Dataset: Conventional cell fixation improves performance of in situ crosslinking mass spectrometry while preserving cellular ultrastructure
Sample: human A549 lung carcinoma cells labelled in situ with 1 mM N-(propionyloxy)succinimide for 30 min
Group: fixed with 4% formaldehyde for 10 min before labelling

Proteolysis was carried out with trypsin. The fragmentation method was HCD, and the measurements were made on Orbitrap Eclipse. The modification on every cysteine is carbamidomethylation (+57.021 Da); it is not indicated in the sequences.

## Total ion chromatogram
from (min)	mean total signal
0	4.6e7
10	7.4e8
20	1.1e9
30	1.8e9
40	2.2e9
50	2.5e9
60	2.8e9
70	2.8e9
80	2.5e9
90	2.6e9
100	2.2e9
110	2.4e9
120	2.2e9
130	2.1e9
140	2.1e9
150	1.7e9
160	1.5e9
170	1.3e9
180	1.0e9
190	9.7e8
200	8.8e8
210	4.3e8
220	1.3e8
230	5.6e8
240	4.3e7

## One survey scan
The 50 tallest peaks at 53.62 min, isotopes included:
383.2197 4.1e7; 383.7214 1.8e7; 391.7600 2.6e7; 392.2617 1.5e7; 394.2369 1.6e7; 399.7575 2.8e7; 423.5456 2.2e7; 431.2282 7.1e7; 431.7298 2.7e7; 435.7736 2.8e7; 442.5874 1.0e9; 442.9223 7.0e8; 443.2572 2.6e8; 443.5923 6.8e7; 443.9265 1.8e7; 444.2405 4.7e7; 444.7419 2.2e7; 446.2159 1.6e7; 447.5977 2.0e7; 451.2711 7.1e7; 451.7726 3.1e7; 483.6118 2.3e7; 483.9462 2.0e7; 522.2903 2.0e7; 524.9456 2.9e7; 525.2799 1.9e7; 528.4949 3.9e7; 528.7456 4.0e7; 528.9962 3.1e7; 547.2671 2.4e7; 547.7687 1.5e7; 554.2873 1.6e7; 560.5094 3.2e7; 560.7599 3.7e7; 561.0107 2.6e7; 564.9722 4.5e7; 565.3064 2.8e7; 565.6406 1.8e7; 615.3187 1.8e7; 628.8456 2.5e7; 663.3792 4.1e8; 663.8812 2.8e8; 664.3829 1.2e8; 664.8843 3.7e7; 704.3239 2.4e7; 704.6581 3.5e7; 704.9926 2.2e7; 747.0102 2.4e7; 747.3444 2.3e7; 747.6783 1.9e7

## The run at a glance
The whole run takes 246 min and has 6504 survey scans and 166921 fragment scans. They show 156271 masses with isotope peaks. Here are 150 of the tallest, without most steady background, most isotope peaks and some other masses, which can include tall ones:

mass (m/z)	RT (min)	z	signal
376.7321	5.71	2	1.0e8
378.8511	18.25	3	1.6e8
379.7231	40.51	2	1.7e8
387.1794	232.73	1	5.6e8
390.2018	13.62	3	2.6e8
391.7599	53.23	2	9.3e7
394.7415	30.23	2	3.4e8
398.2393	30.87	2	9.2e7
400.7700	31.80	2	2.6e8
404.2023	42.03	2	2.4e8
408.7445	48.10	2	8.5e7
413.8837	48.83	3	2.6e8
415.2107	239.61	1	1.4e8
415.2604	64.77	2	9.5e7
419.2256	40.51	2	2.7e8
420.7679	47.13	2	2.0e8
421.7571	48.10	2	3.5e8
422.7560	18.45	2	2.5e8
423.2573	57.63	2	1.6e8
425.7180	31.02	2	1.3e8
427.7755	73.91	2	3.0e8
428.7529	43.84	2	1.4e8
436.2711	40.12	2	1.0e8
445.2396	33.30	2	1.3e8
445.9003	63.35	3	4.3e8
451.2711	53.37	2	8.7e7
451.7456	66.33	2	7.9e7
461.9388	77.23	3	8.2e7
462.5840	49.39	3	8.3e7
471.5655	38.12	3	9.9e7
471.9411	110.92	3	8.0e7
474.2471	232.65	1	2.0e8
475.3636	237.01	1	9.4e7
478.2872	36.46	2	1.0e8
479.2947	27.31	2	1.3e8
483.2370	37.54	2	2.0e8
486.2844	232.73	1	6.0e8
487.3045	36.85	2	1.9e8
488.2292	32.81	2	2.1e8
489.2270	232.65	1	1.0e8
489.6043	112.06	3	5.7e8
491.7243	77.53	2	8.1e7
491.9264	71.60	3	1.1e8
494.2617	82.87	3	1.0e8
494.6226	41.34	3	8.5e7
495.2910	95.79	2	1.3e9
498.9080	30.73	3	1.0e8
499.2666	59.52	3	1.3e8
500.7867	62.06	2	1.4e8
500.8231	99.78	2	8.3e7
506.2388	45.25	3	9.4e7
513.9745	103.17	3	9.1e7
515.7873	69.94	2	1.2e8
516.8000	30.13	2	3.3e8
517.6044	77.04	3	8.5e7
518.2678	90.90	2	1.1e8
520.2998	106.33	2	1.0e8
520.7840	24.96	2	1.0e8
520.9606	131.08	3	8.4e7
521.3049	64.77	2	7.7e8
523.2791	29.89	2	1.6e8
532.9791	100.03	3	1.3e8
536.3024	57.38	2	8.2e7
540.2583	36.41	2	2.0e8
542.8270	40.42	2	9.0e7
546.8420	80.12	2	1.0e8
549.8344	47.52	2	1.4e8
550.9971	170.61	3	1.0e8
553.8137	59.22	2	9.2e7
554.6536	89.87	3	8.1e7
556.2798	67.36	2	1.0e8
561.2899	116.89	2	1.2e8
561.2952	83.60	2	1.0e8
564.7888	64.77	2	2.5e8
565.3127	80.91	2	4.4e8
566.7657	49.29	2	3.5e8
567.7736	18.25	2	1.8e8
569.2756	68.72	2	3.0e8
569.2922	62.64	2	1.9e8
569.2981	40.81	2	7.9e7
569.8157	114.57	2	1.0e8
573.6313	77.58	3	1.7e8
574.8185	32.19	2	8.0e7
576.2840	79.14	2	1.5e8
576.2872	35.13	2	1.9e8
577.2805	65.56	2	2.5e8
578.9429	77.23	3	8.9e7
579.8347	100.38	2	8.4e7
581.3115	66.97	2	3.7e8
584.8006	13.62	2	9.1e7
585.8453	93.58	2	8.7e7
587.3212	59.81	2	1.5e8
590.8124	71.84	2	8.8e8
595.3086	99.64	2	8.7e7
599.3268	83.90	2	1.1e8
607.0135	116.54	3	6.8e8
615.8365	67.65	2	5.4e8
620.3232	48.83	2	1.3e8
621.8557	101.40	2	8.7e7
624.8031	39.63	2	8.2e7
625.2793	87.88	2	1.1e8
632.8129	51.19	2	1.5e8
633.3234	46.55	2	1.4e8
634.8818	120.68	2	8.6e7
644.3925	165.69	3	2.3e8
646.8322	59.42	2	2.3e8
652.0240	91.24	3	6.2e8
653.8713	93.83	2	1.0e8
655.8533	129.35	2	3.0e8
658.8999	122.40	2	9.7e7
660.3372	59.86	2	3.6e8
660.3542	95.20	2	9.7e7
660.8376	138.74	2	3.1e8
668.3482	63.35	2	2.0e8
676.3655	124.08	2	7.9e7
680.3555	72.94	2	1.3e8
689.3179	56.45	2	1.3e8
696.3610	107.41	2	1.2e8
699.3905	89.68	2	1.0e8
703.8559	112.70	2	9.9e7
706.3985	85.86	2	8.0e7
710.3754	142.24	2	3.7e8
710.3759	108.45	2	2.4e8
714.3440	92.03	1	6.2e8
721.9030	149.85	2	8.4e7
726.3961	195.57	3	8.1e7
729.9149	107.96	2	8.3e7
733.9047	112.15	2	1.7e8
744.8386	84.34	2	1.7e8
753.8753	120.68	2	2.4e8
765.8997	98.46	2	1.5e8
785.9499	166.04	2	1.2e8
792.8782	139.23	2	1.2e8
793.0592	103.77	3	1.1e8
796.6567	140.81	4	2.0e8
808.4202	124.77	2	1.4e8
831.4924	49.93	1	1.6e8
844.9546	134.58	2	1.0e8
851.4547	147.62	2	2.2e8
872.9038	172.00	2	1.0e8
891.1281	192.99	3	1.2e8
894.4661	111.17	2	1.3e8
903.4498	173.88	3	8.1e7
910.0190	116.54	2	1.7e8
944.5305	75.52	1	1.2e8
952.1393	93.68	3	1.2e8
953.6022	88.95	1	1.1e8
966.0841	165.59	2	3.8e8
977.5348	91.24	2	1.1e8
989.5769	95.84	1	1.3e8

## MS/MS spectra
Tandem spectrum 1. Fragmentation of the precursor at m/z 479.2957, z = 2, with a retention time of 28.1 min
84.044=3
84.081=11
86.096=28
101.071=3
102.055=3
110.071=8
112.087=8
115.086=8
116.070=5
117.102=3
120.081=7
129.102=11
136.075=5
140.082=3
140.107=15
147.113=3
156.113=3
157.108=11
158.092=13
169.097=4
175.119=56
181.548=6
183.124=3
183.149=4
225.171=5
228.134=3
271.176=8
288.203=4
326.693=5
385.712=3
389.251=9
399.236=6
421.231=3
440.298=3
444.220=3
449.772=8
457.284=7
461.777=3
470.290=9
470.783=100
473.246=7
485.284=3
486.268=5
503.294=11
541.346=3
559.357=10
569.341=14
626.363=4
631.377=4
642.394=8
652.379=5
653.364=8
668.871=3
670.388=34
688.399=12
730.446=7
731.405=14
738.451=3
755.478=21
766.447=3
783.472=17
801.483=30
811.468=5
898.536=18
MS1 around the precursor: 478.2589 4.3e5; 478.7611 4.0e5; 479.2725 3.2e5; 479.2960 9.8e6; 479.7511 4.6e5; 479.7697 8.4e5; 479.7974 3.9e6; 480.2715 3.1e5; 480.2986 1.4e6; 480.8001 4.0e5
Fragment ions:
y1 +R	175.12
y2 +I	288.20
y3 +T	389.25
y5 +LE	631.38
y6 +V	730.45
y7 +A	801.48
b4	440.30
b5 +E	569.34
b6 +T	670.39
b7 +I	783.47
y1-H2O	157.11
y1-NH3	158.09
y2-NH3	271.18
b6-H2O	652.38
b6-NH3	653.36
b6-H2O²⁺	326.69
b7-NH3	766.45
a5	541.35
a6	642.39
a7	755.48
prec-H2O²⁺	470.29
prec-NH3²⁺	470.78
imm. E-H2O	84.04
imm. L/I	86.10
imm. E	102.06
imm. R-NH3	112.09
Assignment: RAVLETIR
Assignment confidence: near certain, 99%
Also possible: -
Probable co-eluting peptide: LRESLALR, 2+, precursor 479.29. Ions: b3 399.24, b4 486.27, y5 559.36, y6 688.40

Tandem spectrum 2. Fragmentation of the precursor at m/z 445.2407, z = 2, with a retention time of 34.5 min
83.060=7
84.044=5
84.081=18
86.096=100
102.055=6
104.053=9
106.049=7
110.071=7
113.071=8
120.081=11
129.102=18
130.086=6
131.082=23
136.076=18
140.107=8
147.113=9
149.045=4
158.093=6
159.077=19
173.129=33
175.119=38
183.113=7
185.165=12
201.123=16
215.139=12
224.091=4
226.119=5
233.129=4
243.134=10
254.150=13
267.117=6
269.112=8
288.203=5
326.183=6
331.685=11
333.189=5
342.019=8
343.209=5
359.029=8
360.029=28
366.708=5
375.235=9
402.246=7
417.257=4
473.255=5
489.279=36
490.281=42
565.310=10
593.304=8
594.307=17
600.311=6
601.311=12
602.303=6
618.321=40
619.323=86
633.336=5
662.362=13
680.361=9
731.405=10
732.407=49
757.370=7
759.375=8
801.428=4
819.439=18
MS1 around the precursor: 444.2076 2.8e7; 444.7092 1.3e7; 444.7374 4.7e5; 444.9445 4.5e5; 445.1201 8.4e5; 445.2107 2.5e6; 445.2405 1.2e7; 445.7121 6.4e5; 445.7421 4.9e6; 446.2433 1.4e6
Fragment ions:
y1 +R	175.12
y2 +L	288.20
y3 +S	375.24
y4 +N	489.28
y5 +E	618.32
y6 +L	731.41
b2 +AS	159.08
y1-NH3	158.09
y5-H2O	600.31
b3-H2O	254.15
a2	131.08
imm. E-H2O	84.04
imm. L/I	86.10
imm. E	102.06
Assignment: ASLENSLR
Assignment confidence: near certain, 99%
Also possible: -

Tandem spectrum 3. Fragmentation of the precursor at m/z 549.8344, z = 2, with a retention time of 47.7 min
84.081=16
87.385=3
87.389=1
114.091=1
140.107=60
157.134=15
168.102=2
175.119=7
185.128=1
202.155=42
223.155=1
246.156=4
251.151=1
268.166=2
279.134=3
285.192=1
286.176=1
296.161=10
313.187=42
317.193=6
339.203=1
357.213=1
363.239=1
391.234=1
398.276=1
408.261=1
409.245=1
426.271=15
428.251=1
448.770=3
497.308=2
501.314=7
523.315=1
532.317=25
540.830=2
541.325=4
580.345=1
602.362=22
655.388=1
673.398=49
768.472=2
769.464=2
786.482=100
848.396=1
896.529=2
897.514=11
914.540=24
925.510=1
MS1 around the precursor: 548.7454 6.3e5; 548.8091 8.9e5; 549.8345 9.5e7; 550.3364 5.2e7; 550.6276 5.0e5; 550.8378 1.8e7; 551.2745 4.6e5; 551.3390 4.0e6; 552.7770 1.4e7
Fragment ions:
y1 +R	175.12
y2 +A	246.16
y3 +A	317.19
y4 +K[Propionyl]	501.31
y5 +T	602.36
y6 +A	673.40
y7 +L	786.48
y8 +Q	914.54
b2 +K[Propionyl]Q	313.19
b3 +L	426.27
b4 +A	497.31
y6-H2O	655.39
y7-H2O	768.47
y7-NH3	769.46
y8-H2O	896.53
y8-NH3	897.51
y8-H2O²⁺	448.77
b2-NH3	296.16
b3-H2O	408.26
b3-NH3	409.25
b5-H2O	580.35
a1	157.13
a2	285.19
a3	398.28
prec-H2O²⁺	540.83
prec-NH3²⁺	541.33
LA internal	185.13
TK[Propionyl]-H2O internal	268.17
TK[Propionyl] internal	286.18
ATK[Propionyl]-H2O internal	339.20
ATK[Propionyl] internal	357.21
ATK[Propionyl]A internal	428.25
Assignment: K[Propionyl]QLATK[Propionyl]AAR
Assignment confidence: very likely, 90%
Also possible: -

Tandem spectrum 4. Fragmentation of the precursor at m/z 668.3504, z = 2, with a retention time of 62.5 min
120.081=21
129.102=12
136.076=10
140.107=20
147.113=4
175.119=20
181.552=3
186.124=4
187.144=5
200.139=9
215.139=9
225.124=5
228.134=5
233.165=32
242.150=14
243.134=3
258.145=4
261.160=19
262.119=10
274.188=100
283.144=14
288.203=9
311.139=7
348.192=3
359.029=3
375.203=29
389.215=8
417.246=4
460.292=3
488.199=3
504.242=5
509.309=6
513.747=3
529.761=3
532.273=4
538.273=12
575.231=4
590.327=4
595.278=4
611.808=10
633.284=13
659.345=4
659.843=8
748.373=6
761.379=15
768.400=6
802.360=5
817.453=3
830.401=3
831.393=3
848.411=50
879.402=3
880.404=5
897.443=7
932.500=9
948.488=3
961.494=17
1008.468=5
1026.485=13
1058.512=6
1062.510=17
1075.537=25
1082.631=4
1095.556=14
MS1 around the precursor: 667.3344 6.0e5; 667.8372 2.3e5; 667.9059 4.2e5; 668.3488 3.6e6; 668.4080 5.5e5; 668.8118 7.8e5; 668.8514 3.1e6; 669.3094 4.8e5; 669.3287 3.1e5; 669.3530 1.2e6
Fragment ions:
y1 +R	175.12
y2 +V	274.19
y3 +D	389.22
y4 +D	504.24
y5 +E	633.28
y6 +K	761.38
y7 +S	848.41
y8 +L	961.49
y9 +N	1075.54
y9²⁺	538.27
y10²⁺ +F	611.81
b2 +LF	261.16
b3 +N	375.20
b9	1062.51
y7-H2O	830.40
y7-NH3	831.39
y9-NH3	1058.51
y9-NH3²⁺	529.76
a2	233.17
prec-H2O²⁺	659.35
prec-NH3²⁺	659.84
NL-CO internal	200.14
NL internal	228.13
KE internal	258.15
FN internal	262.12
KEDD internal	488.20
imm. F	120.08
Assignment: LFNLSKEDDVR
Assignment confidence: near certain, 99%
Also possible: -
Probable co-eluting peptide: FYEEVHDLER, 2+, precursor 668.81. Ions: b2 311.14, y3 417.25, y4 532.27, y6 768.40, y7 897.44, y8 1026.49

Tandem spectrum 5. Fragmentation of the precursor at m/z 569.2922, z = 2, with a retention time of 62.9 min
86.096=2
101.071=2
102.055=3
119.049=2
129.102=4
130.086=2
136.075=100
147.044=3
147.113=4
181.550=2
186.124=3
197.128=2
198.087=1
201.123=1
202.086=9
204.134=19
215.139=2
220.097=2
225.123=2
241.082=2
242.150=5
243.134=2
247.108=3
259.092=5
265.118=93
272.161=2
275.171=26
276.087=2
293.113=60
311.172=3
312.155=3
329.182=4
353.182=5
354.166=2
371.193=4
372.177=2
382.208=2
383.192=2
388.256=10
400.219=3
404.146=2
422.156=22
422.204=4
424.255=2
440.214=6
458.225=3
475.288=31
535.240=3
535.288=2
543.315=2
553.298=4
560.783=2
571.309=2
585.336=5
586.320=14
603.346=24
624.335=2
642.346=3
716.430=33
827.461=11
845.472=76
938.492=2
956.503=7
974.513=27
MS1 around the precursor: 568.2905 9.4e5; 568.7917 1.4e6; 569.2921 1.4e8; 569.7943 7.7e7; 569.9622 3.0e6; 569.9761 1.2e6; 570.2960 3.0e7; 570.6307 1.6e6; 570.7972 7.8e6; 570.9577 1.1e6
Fragment ions:
y1 +K	147.11
y2 +G	204.13
y3 +A	275.17
y4 +L	388.26
y5 +S	475.29
y6 +Q	603.35
y7 +L	716.43
y8 +E	845.47
y9 +E	974.51
b2 +YE	293.11
b3 +E	422.16
b4 +L	535.24
y1-H2O	129.10
y1-NH3	130.09
y2-H2O	186.12
y6-H2O	585.34
y6-NH3	586.32
y8-H2O	827.46
y9-H2O	956.50
b3-H2O	404.15
a2	265.12
prec-NH3²⁺	560.78
SL internal	201.12
EL-CO internal	215.14
EL-H2O internal	225.12
EE-H2O internal	241.08
LQ internal	242.15
EL internal	243.13
EE internal	259.09
SLA internal	272.16
LQS-H2O internal	311.17
LQS internal	329.18
ELQ-H2O internal	353.18
EEL-H2O internal	354.17
ELQ internal	371.19
EEL internal	372.18
QSLA internal	400.22
ELQS internal	458.23
imm. L/I	86.10
imm. Q	101.07
imm. E	102.06
imm. Y	136.08
Assignment: YEELQSLAGK
Assignment confidence: near certain, 99%
Also possible: -

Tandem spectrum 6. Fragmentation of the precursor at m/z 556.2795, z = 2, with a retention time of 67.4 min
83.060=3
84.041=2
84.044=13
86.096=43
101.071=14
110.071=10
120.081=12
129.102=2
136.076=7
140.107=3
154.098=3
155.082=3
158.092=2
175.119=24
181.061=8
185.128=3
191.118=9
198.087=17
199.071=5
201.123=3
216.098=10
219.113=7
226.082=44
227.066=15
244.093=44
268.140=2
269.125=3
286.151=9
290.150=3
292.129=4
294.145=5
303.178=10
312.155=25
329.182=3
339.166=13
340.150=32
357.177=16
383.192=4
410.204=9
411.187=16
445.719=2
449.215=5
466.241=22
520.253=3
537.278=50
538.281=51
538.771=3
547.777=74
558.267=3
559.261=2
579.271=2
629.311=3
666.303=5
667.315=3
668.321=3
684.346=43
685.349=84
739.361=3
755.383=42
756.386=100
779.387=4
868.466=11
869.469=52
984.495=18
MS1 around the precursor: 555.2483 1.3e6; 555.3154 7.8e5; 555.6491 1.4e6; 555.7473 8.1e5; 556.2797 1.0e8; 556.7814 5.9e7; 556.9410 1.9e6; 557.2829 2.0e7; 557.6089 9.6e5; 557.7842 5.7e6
Fragment ions:
y1 +R	175.12
y2 +Q	303.18
y3 +Y	466.24
y4 +A	537.28
y5 +F	684.35
y6 +A	755.38
y7 +I	868.47
b2 +QD	244.09
b3 +I	357.18
y1-NH3	158.09
y2-NH3	286.15
y3-NH3	449.22
y4-NH3	520.25
y5-NH3	667.32
b2-H2O	226.08
b2-NH3	227.07
b3-H2O	339.17
b3-NH3	340.15
b4-H2O	410.20
b4-NH3	411.19
a1	101.07
a2	216.10
a3	329.18
IA internal	185.13
AF-CO internal	191.12
AF internal	219.11
AFA internal	290.15
YQ internal	292.13
imm. Q-NH3	84.04
imm. L/I	86.10
imm. F	120.08
imm. Y	136.08
Assignment: QDIAFAYQR
Assignment confidence: near certain, 99%
Also possible: -

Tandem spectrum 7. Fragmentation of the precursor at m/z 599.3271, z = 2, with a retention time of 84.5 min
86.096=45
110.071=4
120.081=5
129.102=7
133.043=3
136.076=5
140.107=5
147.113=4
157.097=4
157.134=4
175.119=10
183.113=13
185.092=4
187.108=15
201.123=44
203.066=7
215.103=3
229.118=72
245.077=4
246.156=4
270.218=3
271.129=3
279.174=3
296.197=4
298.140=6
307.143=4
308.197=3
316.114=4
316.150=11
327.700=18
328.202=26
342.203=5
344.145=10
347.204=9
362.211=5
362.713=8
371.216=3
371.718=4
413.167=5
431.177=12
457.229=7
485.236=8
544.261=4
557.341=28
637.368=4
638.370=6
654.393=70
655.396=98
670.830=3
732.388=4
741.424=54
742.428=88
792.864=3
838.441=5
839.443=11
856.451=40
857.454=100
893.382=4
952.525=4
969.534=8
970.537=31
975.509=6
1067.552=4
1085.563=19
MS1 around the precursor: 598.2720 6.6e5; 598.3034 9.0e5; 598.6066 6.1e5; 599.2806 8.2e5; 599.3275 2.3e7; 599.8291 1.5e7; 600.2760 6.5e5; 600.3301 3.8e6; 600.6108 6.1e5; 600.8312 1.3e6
Fragment ions:
y1 +R	175.12
y2 +A	246.16
y3 +T	347.20
y5 +PI	557.34
y5²⁺	279.17
y6 +P	654.39
y6²⁺	327.70
y7 +S	741.42
y7²⁺	371.22
y8 +D	856.45
y9 +I	969.53
b2 +LD	229.12
b3 +I	342.20
b4 +D	457.23
b5 +S	544.26
y6-NH3	637.37
y7-H2O²⁺	362.21
y8-H2O	838.44
a2	201.12
SP-CO internal	157.10
SP internal	185.09
DS internal	203.07
IDS-H2O internal	298.14
PPI internal	308.20
IDS internal	316.15
DID internal	344.15
DIDS internal	431.18
imm. L/I	86.10
Assignment: LDIDSPPITAR
Assignment confidence: near certain, 99%
Also possible: -

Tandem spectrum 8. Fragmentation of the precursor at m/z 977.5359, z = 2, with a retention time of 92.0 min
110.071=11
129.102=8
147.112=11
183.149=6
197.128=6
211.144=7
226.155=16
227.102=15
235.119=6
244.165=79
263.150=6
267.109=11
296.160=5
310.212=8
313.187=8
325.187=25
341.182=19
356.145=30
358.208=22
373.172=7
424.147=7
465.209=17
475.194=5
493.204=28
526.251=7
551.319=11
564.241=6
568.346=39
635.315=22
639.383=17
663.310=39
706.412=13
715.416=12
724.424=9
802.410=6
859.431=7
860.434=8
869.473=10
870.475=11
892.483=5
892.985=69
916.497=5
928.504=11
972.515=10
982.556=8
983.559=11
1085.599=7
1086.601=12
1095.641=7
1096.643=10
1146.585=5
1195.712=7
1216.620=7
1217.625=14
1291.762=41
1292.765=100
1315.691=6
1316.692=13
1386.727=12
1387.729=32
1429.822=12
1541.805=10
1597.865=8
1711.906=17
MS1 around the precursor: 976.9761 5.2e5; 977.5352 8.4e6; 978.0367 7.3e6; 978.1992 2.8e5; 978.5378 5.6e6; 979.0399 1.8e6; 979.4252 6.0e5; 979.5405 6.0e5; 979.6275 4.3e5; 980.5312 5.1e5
Fragment ions:
y1 +K	147.11
y2 +P	244.17
y3 +N	358.21
y5 +PL	568.35
y6 +A	639.38
y8 +TE	869.47
y9 +L	982.56
y10 +L	1095.64
y12 +PV	1291.76
y16²⁺	892.48
b5	526.25
b6 +H	663.31
b8 +PV	859.43
b9 +L	972.52
b10 +L	1085.60
b12 +TE	1315.69
b13 +A	1386.73
y1-H2O	129.10
y2-H2O	226.16
y3-NH3	341.18
y5-NH3	551.32
a6	635.32
PVL internal	310.21
PLN internal	325.19
PEE internal	356.15
PEEH internal	493.20
imm. H	110.07
y8 isotope	870.48
y10 isotope	1096.64
Assignment: VAPEEHPVLLTEAPLNPK
Assignment confidence: near certain, 99%
Also possible: -

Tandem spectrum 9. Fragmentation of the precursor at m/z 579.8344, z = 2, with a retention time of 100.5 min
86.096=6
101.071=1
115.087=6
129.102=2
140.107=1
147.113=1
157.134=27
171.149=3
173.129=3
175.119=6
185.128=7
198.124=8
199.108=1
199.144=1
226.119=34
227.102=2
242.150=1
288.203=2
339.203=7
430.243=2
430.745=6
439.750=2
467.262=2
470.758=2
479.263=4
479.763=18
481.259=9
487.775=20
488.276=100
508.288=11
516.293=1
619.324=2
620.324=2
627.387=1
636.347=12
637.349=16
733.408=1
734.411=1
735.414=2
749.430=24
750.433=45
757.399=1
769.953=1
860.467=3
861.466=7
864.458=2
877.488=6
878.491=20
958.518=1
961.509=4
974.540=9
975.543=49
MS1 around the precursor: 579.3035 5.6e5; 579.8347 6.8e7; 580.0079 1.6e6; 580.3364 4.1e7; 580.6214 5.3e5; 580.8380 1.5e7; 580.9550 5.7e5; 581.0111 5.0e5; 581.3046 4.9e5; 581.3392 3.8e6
Fragment ions:
y1 +R	175.12
y2 +L	288.20
y4 +GY	508.29
y5 +Q	636.35
y6 +L	749.43
y7 +Q	877.49
y8 +P	974.54
y8²⁺	487.78
b2 +AI	185.13
y5-NH3	619.32
y7-NH3	860.47
y8-NH3²⁺	479.26
a2	157.13
IPQ internal	339.20
PQLQ internal	467.26
imm. L/I	86.10
imm. Q	101.07
Assignment: AIPQLQGYLR
Assignment confidence: near certain, 99%
Also possible: -

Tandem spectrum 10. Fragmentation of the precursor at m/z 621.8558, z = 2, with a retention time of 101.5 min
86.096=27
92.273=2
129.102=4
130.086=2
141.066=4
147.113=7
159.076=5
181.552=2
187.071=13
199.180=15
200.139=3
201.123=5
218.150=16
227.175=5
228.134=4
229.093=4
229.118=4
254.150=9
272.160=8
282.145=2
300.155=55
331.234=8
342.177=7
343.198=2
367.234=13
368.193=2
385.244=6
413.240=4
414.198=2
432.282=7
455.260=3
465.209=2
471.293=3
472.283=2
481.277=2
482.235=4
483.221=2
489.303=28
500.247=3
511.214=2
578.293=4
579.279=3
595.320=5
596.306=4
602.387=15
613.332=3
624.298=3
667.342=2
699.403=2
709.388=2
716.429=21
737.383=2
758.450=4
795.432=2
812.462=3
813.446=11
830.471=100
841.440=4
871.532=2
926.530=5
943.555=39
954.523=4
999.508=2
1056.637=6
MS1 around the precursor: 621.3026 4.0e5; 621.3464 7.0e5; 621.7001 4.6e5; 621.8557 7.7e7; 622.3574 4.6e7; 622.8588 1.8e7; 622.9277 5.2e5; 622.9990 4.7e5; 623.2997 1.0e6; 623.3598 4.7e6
Fragment ions:
y1 +K	147.11
y2 +A	218.15
y3 +I	331.23
y4 +T	432.28
y5 +G	489.30
y6 +L	602.39
y7 +N	716.43
y8 +N	830.47
y9 +I	943.56
y9²⁺	472.28
y10 +L	1056.64
b2 +AD	187.07
b3 +L	300.16
b4 +I	413.24
y1-H2O	129.10
y1-NH3	130.09
y2-H2O	200.14
y2-NH3	201.12
y5-H2O	471.29
y7-NH3	699.40
y8-H2O	812.46
y8-NH3	813.45
y9-NH3	926.53
b3-H2O	282.15
b6-NH3	624.30
b7-NH3	737.38
a2	159.08
a3	272.16
a4	385.24
LI-CO internal	199.18
LI internal	227.18
IN internal	228.13
NN internal	229.09
DL internal	229.12
INN internal	342.18
GTIA internal	343.20
LINN internal	455.26
imm. L/I	86.10
Assignment: ADLINNLGTIAK
Assignment confidence: near certain, 99%
Also possible: -

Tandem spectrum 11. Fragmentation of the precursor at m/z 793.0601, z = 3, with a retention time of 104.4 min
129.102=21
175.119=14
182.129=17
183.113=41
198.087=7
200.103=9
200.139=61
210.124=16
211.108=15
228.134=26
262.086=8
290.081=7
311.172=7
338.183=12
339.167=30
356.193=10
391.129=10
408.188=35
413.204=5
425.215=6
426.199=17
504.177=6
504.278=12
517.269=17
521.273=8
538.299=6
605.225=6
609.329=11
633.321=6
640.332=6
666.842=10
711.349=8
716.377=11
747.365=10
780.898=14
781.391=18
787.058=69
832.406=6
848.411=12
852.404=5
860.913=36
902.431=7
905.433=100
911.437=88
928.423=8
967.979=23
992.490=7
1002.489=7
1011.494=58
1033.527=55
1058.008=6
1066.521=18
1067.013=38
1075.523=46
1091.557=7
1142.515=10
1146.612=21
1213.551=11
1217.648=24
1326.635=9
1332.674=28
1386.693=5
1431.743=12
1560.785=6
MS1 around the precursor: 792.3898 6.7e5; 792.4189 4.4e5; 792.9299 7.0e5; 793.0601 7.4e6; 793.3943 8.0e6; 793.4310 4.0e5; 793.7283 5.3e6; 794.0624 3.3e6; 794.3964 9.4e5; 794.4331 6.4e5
Fragment ions:
y1 +R	175.12
y4 +SLE	504.28
y5 +E	633.32
y6 +N	747.37
y7 +T	848.41
y8 +G	905.43
y9 +K	1033.53
y9²⁺	517.27
y10 +L	1146.61
y11 +A	1217.65
y11²⁺	609.33
y12 +D	1332.67
y12²⁺	666.84
y13 +V	1431.74
y13²⁺	716.38
y14 +E	1560.79
y14²⁺	780.90
y15²⁺ +C	860.91
y16²⁺ +T	911.44
y17²⁺ +L	967.98
y18²⁺ +S	1011.49
y19²⁺ +Q	1075.52
b2 +QV	228.13
b3 +Q	356.19
y15-NH3²⁺	852.40
y16-H2O²⁺	902.43
y18-H2O²⁺	1002.49
y19-H2O²⁺	1066.52
y19-NH3²⁺	1067.01
b2-H2O	210.12
b2-NH3	211.11
b3-H2O	338.18
b3-NH3	339.17
b4-H2O	425.22
b4-NH3	426.20
b5-H2O	538.30
b6-NH3	640.33
b8-H2O	928.42
b10-H2O	1142.52
b11-H2O	1213.55
b12-H2O	1326.64
a2	200.14
prec-H2O³⁺	787.06
TC internal	262.09
CE internal	290.08
TCE internal	391.13
CEVD internal	504.18
Assignment: QVQSLTCEVDALKGTNESLER
Assignment confidence: near certain, 99%
Also possible: -

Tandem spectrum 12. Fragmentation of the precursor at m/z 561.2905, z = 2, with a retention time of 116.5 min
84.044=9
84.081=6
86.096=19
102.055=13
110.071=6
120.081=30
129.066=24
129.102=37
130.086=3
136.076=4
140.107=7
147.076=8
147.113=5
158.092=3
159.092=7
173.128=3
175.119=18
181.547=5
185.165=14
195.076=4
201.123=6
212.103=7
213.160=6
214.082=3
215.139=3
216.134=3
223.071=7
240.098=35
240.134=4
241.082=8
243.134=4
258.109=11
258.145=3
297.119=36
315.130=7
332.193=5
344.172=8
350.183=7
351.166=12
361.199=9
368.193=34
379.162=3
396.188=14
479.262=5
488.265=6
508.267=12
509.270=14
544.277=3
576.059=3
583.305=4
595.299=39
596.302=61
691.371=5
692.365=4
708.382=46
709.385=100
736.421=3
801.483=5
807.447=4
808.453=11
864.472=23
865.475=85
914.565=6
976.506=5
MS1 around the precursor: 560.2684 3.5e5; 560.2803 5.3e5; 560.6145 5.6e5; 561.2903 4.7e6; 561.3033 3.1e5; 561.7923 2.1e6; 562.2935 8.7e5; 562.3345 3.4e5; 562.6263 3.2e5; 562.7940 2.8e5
Fragment ions:
y1 +R	175.12
y2 +W	361.20
y3 +F	508.27
y4 +S	595.30
y5 +L	708.38
y6 +V	807.45
y7 +G	864.47
b2 +EQ	258.11
b3 +G	315.13
y1-NH3	158.09
y2-NH3	344.17
b2-H2O	240.10
b2-NH3	241.08
b3-H2O	297.12
b4-H2O	396.19
b5-H2O	509.27
b6-H2O	596.30
a1	102.06
LS-CO internal	173.13
VL-CO internal	185.17
LS internal	201.12
VL internal	213.16
imm. E-H2O	84.04
imm. L/I	86.10
imm. F	120.08
imm. W	159.09
Assignment: EQGVLSFWR
Assignment confidence: near certain, 99%
Also possible: -

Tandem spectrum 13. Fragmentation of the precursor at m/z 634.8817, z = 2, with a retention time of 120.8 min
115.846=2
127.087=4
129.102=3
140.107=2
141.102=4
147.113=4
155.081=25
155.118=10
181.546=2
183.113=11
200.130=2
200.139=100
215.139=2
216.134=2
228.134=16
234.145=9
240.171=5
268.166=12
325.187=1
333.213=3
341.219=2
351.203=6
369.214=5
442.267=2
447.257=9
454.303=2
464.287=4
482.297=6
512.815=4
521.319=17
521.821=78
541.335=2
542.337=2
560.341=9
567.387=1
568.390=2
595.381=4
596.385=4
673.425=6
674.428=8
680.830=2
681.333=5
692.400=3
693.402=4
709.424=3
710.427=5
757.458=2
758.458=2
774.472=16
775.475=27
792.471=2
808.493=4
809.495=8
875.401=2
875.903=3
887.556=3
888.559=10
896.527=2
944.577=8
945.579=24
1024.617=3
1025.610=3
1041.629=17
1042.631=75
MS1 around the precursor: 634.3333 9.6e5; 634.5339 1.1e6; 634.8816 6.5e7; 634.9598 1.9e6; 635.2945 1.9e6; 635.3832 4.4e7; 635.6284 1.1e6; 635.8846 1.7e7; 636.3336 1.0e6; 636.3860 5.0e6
Fragment ions:
y1 +K	147.11
y2 +S	234.15
y3 +V	333.21
y4 +N	447.26
y5 +L	560.34
y6 +L	673.43
y7 +T	774.47
y8 +I	887.56
y9 +G	944.58
y10 +P	1041.63
y10²⁺	521.32
b2 +NI	228.13
b3 +P	325.19
b7	709.42
y1-H2O	129.10
y2-H2O	216.13
b7-NH3	692.40
a2	200.14
IPG internal	268.17
LLN internal	341.22
PGIT internal	369.21
TLLN internal	442.27
PGITL internal	482.30
PGITLL internal	595.38
Assignment: NIPGITLLNVSK
Assignment confidence: near certain, 99%
Also possible: -

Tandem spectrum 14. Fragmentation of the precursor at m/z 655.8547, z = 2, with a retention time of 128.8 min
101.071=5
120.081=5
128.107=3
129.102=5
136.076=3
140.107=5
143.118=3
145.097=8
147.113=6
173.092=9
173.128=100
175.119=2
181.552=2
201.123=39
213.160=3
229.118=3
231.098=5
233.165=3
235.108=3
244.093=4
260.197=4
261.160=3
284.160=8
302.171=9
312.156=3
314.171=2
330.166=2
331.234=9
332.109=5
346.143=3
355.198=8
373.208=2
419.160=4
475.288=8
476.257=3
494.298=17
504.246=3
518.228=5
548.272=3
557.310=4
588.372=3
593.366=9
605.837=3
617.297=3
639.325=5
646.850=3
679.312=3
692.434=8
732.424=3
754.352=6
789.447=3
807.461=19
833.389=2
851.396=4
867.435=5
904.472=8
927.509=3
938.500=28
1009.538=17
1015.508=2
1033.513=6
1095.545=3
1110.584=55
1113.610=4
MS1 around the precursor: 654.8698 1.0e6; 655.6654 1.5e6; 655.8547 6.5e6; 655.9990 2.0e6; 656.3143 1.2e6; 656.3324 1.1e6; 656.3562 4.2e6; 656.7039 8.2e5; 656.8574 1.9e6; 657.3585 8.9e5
Fragment ions:
y1 +K	147.11
y2 +L	260.20
y3 +A	331.23
y4 +Y	494.30
y5 +V	593.37
y6 +V	692.43
y7 +D	807.46
y8 +M	938.50
y9 +A	1009.54
y10 +T	1110.58
b2 +TV	201.12
b3 +T	302.17
b4 +A	373.21
b5 +M	504.25
y1-H2O	129.10
y7-H2O	789.45
b3-H2O	284.16
b4-H2O	355.20
a2	173.13
a5	476.26
prec-H2O²⁺	646.85
TA-CO internal	145.10
TA internal	173.09
YA internal	235.11
DVV internal	314.17
MDV internal	346.14
TAMD internal	419.16
imm. Y	136.08
Assignment: TVTAMDVVYALK
Assignment confidence: near certain, 99%
Also possible: -
Probable co-eluting peptide: SEDLLDYGPFR, 2+, precursor 656.31. Ions: y1 175.12, b3 332.11, y5 639.33, y6 754.35, y7 867.44, y9 1095.55

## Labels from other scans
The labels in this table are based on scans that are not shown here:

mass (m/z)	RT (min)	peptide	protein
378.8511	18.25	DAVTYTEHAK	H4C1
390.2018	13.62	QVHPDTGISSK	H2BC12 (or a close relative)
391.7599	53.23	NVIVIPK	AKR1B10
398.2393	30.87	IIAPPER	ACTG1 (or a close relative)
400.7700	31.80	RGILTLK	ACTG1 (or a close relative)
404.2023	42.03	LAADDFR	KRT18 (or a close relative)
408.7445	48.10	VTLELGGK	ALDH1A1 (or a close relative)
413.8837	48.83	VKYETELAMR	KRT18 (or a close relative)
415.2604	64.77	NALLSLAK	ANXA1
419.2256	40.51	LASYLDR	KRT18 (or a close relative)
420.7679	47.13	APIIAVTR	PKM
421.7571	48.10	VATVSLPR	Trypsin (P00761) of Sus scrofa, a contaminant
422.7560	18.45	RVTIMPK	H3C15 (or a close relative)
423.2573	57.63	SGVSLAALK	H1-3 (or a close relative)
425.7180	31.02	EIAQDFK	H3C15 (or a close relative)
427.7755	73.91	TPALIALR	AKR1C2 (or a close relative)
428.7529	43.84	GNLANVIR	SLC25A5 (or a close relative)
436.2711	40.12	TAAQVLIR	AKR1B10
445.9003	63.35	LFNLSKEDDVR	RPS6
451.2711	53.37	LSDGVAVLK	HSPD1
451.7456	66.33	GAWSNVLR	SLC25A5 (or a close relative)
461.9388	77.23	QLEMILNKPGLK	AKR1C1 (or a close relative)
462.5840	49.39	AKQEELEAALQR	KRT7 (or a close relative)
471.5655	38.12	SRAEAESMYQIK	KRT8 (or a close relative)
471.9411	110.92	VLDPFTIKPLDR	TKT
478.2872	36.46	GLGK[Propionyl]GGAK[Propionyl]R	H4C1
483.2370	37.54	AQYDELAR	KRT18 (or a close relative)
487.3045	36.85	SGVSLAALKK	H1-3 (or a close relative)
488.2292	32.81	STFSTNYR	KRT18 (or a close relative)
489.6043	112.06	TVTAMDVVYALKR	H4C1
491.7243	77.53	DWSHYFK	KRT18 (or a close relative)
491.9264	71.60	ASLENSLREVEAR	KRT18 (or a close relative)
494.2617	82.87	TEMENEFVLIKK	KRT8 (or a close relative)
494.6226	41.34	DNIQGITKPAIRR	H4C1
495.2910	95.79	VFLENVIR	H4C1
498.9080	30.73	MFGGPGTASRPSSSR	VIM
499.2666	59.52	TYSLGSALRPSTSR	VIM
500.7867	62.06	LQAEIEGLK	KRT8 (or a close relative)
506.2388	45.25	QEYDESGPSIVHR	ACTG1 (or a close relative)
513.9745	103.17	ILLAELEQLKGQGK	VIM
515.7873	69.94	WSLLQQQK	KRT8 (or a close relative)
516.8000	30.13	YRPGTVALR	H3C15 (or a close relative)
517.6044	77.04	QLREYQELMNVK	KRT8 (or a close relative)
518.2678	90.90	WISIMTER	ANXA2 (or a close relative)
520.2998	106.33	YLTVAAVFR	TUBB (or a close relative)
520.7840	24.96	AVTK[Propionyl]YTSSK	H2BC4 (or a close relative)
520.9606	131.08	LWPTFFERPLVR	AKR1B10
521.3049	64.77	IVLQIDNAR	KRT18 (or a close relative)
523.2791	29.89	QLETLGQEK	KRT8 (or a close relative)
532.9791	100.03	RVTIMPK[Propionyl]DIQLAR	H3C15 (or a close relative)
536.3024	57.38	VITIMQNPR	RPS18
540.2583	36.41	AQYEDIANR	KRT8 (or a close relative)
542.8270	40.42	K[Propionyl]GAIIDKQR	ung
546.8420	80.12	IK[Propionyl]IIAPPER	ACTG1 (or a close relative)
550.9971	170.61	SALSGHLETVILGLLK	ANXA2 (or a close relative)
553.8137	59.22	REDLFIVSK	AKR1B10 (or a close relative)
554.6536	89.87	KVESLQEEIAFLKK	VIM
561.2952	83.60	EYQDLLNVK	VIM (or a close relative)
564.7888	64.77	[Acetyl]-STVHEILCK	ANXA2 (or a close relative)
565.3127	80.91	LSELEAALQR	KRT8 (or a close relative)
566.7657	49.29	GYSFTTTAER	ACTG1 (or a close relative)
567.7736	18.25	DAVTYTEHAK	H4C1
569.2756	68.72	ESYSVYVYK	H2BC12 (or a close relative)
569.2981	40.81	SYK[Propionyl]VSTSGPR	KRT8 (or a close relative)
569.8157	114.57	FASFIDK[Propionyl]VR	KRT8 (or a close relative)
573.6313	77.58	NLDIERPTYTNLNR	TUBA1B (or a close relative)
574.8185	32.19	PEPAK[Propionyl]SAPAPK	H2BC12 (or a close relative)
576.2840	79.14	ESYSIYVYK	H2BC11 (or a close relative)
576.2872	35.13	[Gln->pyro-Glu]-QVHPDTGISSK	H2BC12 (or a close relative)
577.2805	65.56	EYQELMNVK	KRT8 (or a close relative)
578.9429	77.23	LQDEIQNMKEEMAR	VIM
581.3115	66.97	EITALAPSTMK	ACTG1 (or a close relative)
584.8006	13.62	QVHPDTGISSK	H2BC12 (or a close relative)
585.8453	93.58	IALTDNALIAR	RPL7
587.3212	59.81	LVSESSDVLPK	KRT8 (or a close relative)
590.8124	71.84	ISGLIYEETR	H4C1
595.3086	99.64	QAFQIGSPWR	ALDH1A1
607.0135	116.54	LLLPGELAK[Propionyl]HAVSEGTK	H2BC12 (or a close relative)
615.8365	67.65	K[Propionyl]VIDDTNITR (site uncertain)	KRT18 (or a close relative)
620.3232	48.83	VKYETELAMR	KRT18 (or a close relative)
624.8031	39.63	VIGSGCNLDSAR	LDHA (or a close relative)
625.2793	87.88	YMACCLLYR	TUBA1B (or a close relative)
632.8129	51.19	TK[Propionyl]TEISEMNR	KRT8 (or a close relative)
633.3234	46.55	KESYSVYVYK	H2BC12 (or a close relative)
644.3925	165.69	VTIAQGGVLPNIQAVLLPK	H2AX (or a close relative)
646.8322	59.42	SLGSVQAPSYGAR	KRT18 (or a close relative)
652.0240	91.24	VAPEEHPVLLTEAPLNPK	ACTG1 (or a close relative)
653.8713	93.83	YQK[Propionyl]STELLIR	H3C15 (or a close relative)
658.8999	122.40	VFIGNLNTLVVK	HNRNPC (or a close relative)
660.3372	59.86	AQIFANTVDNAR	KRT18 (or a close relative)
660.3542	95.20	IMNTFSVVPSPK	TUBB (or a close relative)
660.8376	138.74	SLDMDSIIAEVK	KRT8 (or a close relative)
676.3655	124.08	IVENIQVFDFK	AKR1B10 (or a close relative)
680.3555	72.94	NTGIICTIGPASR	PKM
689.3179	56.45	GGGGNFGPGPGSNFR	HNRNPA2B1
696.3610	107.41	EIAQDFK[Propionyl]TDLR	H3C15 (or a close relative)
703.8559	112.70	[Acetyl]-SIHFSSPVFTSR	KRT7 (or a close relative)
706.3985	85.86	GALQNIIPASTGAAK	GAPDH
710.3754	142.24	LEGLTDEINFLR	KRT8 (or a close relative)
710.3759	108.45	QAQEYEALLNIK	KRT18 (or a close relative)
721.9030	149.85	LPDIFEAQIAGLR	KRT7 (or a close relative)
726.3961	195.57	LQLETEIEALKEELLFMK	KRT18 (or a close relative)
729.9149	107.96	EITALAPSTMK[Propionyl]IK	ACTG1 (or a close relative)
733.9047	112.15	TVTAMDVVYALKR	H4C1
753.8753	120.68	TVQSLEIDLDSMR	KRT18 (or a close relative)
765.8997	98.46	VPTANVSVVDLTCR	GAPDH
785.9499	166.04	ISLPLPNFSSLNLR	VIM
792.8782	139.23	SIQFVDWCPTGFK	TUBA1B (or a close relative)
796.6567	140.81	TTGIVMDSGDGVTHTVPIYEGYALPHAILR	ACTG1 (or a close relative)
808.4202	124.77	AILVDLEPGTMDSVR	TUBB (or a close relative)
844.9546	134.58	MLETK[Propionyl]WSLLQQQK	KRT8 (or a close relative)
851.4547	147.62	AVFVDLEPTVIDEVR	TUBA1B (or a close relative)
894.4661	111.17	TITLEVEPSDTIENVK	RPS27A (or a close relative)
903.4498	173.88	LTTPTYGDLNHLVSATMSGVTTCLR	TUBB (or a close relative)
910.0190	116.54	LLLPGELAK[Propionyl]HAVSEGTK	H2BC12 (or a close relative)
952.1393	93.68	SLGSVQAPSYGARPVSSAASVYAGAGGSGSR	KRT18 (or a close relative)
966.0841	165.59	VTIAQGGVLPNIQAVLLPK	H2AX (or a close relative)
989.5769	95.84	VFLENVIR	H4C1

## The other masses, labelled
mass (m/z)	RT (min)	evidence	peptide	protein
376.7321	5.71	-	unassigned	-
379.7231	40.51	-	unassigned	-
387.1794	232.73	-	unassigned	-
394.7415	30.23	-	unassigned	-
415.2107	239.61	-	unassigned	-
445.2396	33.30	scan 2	ASLENSLR	KRT18 (or a close relative)
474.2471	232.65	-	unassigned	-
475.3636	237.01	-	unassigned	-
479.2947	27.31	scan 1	RAVLETIR	RRP12
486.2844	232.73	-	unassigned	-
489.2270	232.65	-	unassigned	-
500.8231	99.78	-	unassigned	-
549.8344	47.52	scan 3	K[Propionyl]QLATK[Propionyl]AAR	H3C15 (or a close relative)
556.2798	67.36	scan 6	QDIAFAYQR	ANXA2
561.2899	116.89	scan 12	EQGVLSFWR	SLC25A5 (or a close relative)
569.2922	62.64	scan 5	YEELQSLAGK	KRT8 (or a close relative)
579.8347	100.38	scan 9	AIPQLQGYLR	RPL6
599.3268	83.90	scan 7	LDIDSPPITAR	PKM
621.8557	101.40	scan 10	ADLINNLGTIAK	HSP90AA1 (or a close relative)
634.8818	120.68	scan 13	NIPGITLLNVSK	RPL4
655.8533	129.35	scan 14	TVTAMDVVYALK	H4C1
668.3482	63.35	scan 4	LFNLSKEDDVR	RPS6
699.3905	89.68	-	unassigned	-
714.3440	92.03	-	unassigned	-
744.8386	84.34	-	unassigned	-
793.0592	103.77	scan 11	QVQSLTCEVDALKGTNESLER	VIM
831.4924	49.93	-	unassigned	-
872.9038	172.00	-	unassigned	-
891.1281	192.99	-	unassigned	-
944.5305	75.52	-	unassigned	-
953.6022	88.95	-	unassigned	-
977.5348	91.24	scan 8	VAPEEHPVLLTEAPLNPK	ACTG1 (or a close relative)

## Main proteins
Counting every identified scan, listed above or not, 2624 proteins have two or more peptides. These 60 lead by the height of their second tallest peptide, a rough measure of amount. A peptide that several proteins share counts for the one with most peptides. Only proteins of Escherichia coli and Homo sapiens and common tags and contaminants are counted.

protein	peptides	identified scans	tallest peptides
Histone H4 (H4C1, P62805)	24	523	1.3e9 1.1e9 8.8e8
Histone H2B type 1-K (H2BC12, O60814) (or a close relative)	35	412	1.2e9 6.8e8 4.2e8
Keratin, type I cytoskeletal 18 (KRT18, P05783)	77	1429	7.7e8 5.4e8 3.6e8
Actin, cytoplasmic 2 (ACTG1, P63261)	52	1409	6.2e8 4.6e8 3.7e8
Histone H2AX (H2AX, P16104)	18	224	1.4e9 4.5e8 3.8e8
Keratin, type II cytoskeletal 8 (KRT8, P05787)	88	1651	4.4e8 3.7e8 3.3e8
Histone H3.2 (H3C15, Q71DI3)	21	429	7.3e8 3.3e8 2.5e8
Tubulin alpha-1B chain (TUBA1B, P68363) (or a close relative)	40	579	2.2e8 1.7e8 1.2e8
Histone H1.3 (H1-3, P16402)	59	243	1.9e8 1.6e8 1.3e8
Tubulin beta chain (TUBB, P07437)	44	773	1.7e8 1.4e8 1.1e8
Vimentin (VIM, P08670)	83	1071	1.9e8 1.3e8 1.2e8
Pyruvate kinase PKM (PKM, P14618)	65	710	2.0e8 1.3e8 1.3e8
Elongation factor 1-alpha 1 (EEF1A1, P68104) (or a close relative)	51	628	3.1e8 1.3e8 7.6e7
ADP/ATP translocase 2 (SLC25A5, P05141)	40	404	1.4e8 1.3e8 1.2e8
Annexin A2 (ANXA2, P07355)	64	574	2.5e8 1.2e8 1.1e8
Keratin, type II cytoskeletal 7 (KRT7, P08729)	56	448	1.1e8 9.9e7 8.4e7
Aldo-keto reductase family 1 member B10 (AKR1B10, O60218)	49	368	1.0e8 9.3e7 9.2e7
Heat shock protein HSP 90-alpha (HSP90AA1, P07900)	78	405	1.3e8 8.7e7 7.6e7
Aldehyde dehydrogenase 1A1 (ALDH1A1, P00352)	59	528	8.7e7 8.5e7 6.5e7
Glyceraldehyde-3-phosphate dehydrogenase (GAPDH, P04406)	43	379	1.5e8 8.0e7 7.5e7
Aldo-keto reductase family 1 member C2 (AKR1C2, P52895)	53	338	3.0e8 7.6e7 5.2e7
60 kDa heat shock protein, mitochondrial (HSPD1, P10809)	68	761	8.7e7 7.3e7 7.0e7
Heat shock cognate 71 kDa protein (HSPA8, P11142)	56	426	1.0e8 7.1e7 6.3e7
Heterogeneous nuclear ribonucleoproteins C1/C2 (HNRNPC, P07910)	38	209	9.7e7 7.1e7 4.9e7
Ubiquitin-ribosomal protein eS31 fusion protein (RPS27A, P62979)	24	192	1.3e8 7.0e7 5.7e7
Histone H2A type 1-D (H2AC7, P20671) (or a close relative)	9	169	1.3e8 7.0e7 3.2e7
ATP synthase F(1) complex subunit alpha, mitochondrial (ATP5F1A, P25705)	47	298	7.1e7 6.9e7 6.5e7
Annexin A1 (ANXA1, P04083)	43	336	9.5e7 6.8e7 3.7e7
Large ribosomal subunit protein eL18 (RPL18, Q07020)	21	103	7.9e7 6.8e7 6.4e7
Transketolase (TKT, P29401)	66	526	8.0e7 6.0e7 5.3e7
Filamin-A (FLNA, P21333)	221	961	5.7e7 5.7e7 4.7e7
Large ribosomal subunit protein uL30 (RPL7, P18124)	31	162	8.7e7 5.7e7 4.3e7
Large ribosomal subunit protein eL6 (RPL6, Q02878)	30	120	8.4e7 5.6e7 4.0e7
Large ribosomal subunit protein eL13 (RPL13, P26373)	22	108	7.7e7 5.6e7 3.6e7
ATP synthase F(1) complex subunit beta, mitochondrial (ATP5F1B, P06576)	39	336	5.8e7 5.5e7 5.2e7
Isoform 3 of Nucleoside diphosphate kinase B (NME2, P22392-2) (or a close relative)	25	136	5.5e7 5.5e7 4.2e7
Histone H2B type 1-J (H2BC11, P06899) (or a close relative)	4	38	1.5e8 5.5e7 1.7e7
Large ribosomal subunit protein eL14 (RPL14, P50914)	47	127	6.0e7 5.4e7 5.4e7
Small ribosomal subunit protein eS25 (RPS25, P62851)	21	67	7.8e7 5.3e7 1.6e7
Heterogeneous nuclear ribonucleoproteins A2/B1 (HNRNPA2B1, P22626)	42	466	1.3e8 5.2e7 3.7e7
Large ribosomal subunit protein eL8 (RPL7A, P62424)	48	200	6.0e7 5.2e7 4.8e7
Aldo-keto reductase family 1 member B1 (AKR1B1, P15121)	36	171	6.5e7 5.1e7 4.4e7
Small ribosomal subunit protein uS9 (RPS16, P62249)	24	124	5.8e7 5.1e7 5.1e7
Alpha-enolase (ENO1, P06733)	54	284	6.0e7 5.0e7 3.9e7
Tubulin beta-4B chain (TUBB4B, P68371)	7	77	7.7e7 5.0e7 3.5e7
Small ribosomal subunit protein uS3 (RPS3, P23396)	43	225	6.4e7 4.9e7 4.6e7
Small ribosomal subunit protein uS13 (RPS18, P62269)	24	87	8.2e7 4.9e7 3.8e7
6-phosphogluconate dehydrogenase, decarboxylating (PGD, P52209)	56	339	4.9e7 4.8e7 3.8e7
Small ribosomal subunit protein uS4 (RPS9, P46781)	35	156	6.1e7 4.8e7 4.7e7
Myosin-9 (MYH9, P35579)	267	1147	5.8e7 4.7e7 3.9e7
Small ribosomal subunit protein eS1 (RPS3A, P61247)	51	243	5.8e7 4.7e7 4.2e7
Large ribosomal subunit protein uL3 (RPL3, P39023)	55	239	7.5e7 4.5e7 2.7e7
Nucleolin (NCL, P19338)	91	382	4.9e7 4.4e7 4.3e7
Large ribosomal subunit protein eL15 (RPL15, P61313)	20	108	6.4e7 4.4e7 3.1e7
Heterogeneous nuclear ribonucleoprotein K (HNRNPK, P61978)	39	242	4.7e7 4.3e7 4.3e7
Small ribosomal subunit protein uS17 (RPS11, P62280)	33	122	4.4e7 4.3e7 3.5e7
Small ribosomal subunit protein uS8 (RPS15A, P62244)	20	104	5.5e7 4.3e7 2.8e7
Alpha-actinin-4 (ACTN4, O43707)	105	546	5.9e7 4.2e7 3.0e7
Nucleophosmin (NPM1, P06748)	44	331	4.6e7 4.2e7 3.7e7
Small ribosomal subunit protein uS15 (RPS13, P62277)	27	116	6.2e7 4.2e7 2.6e7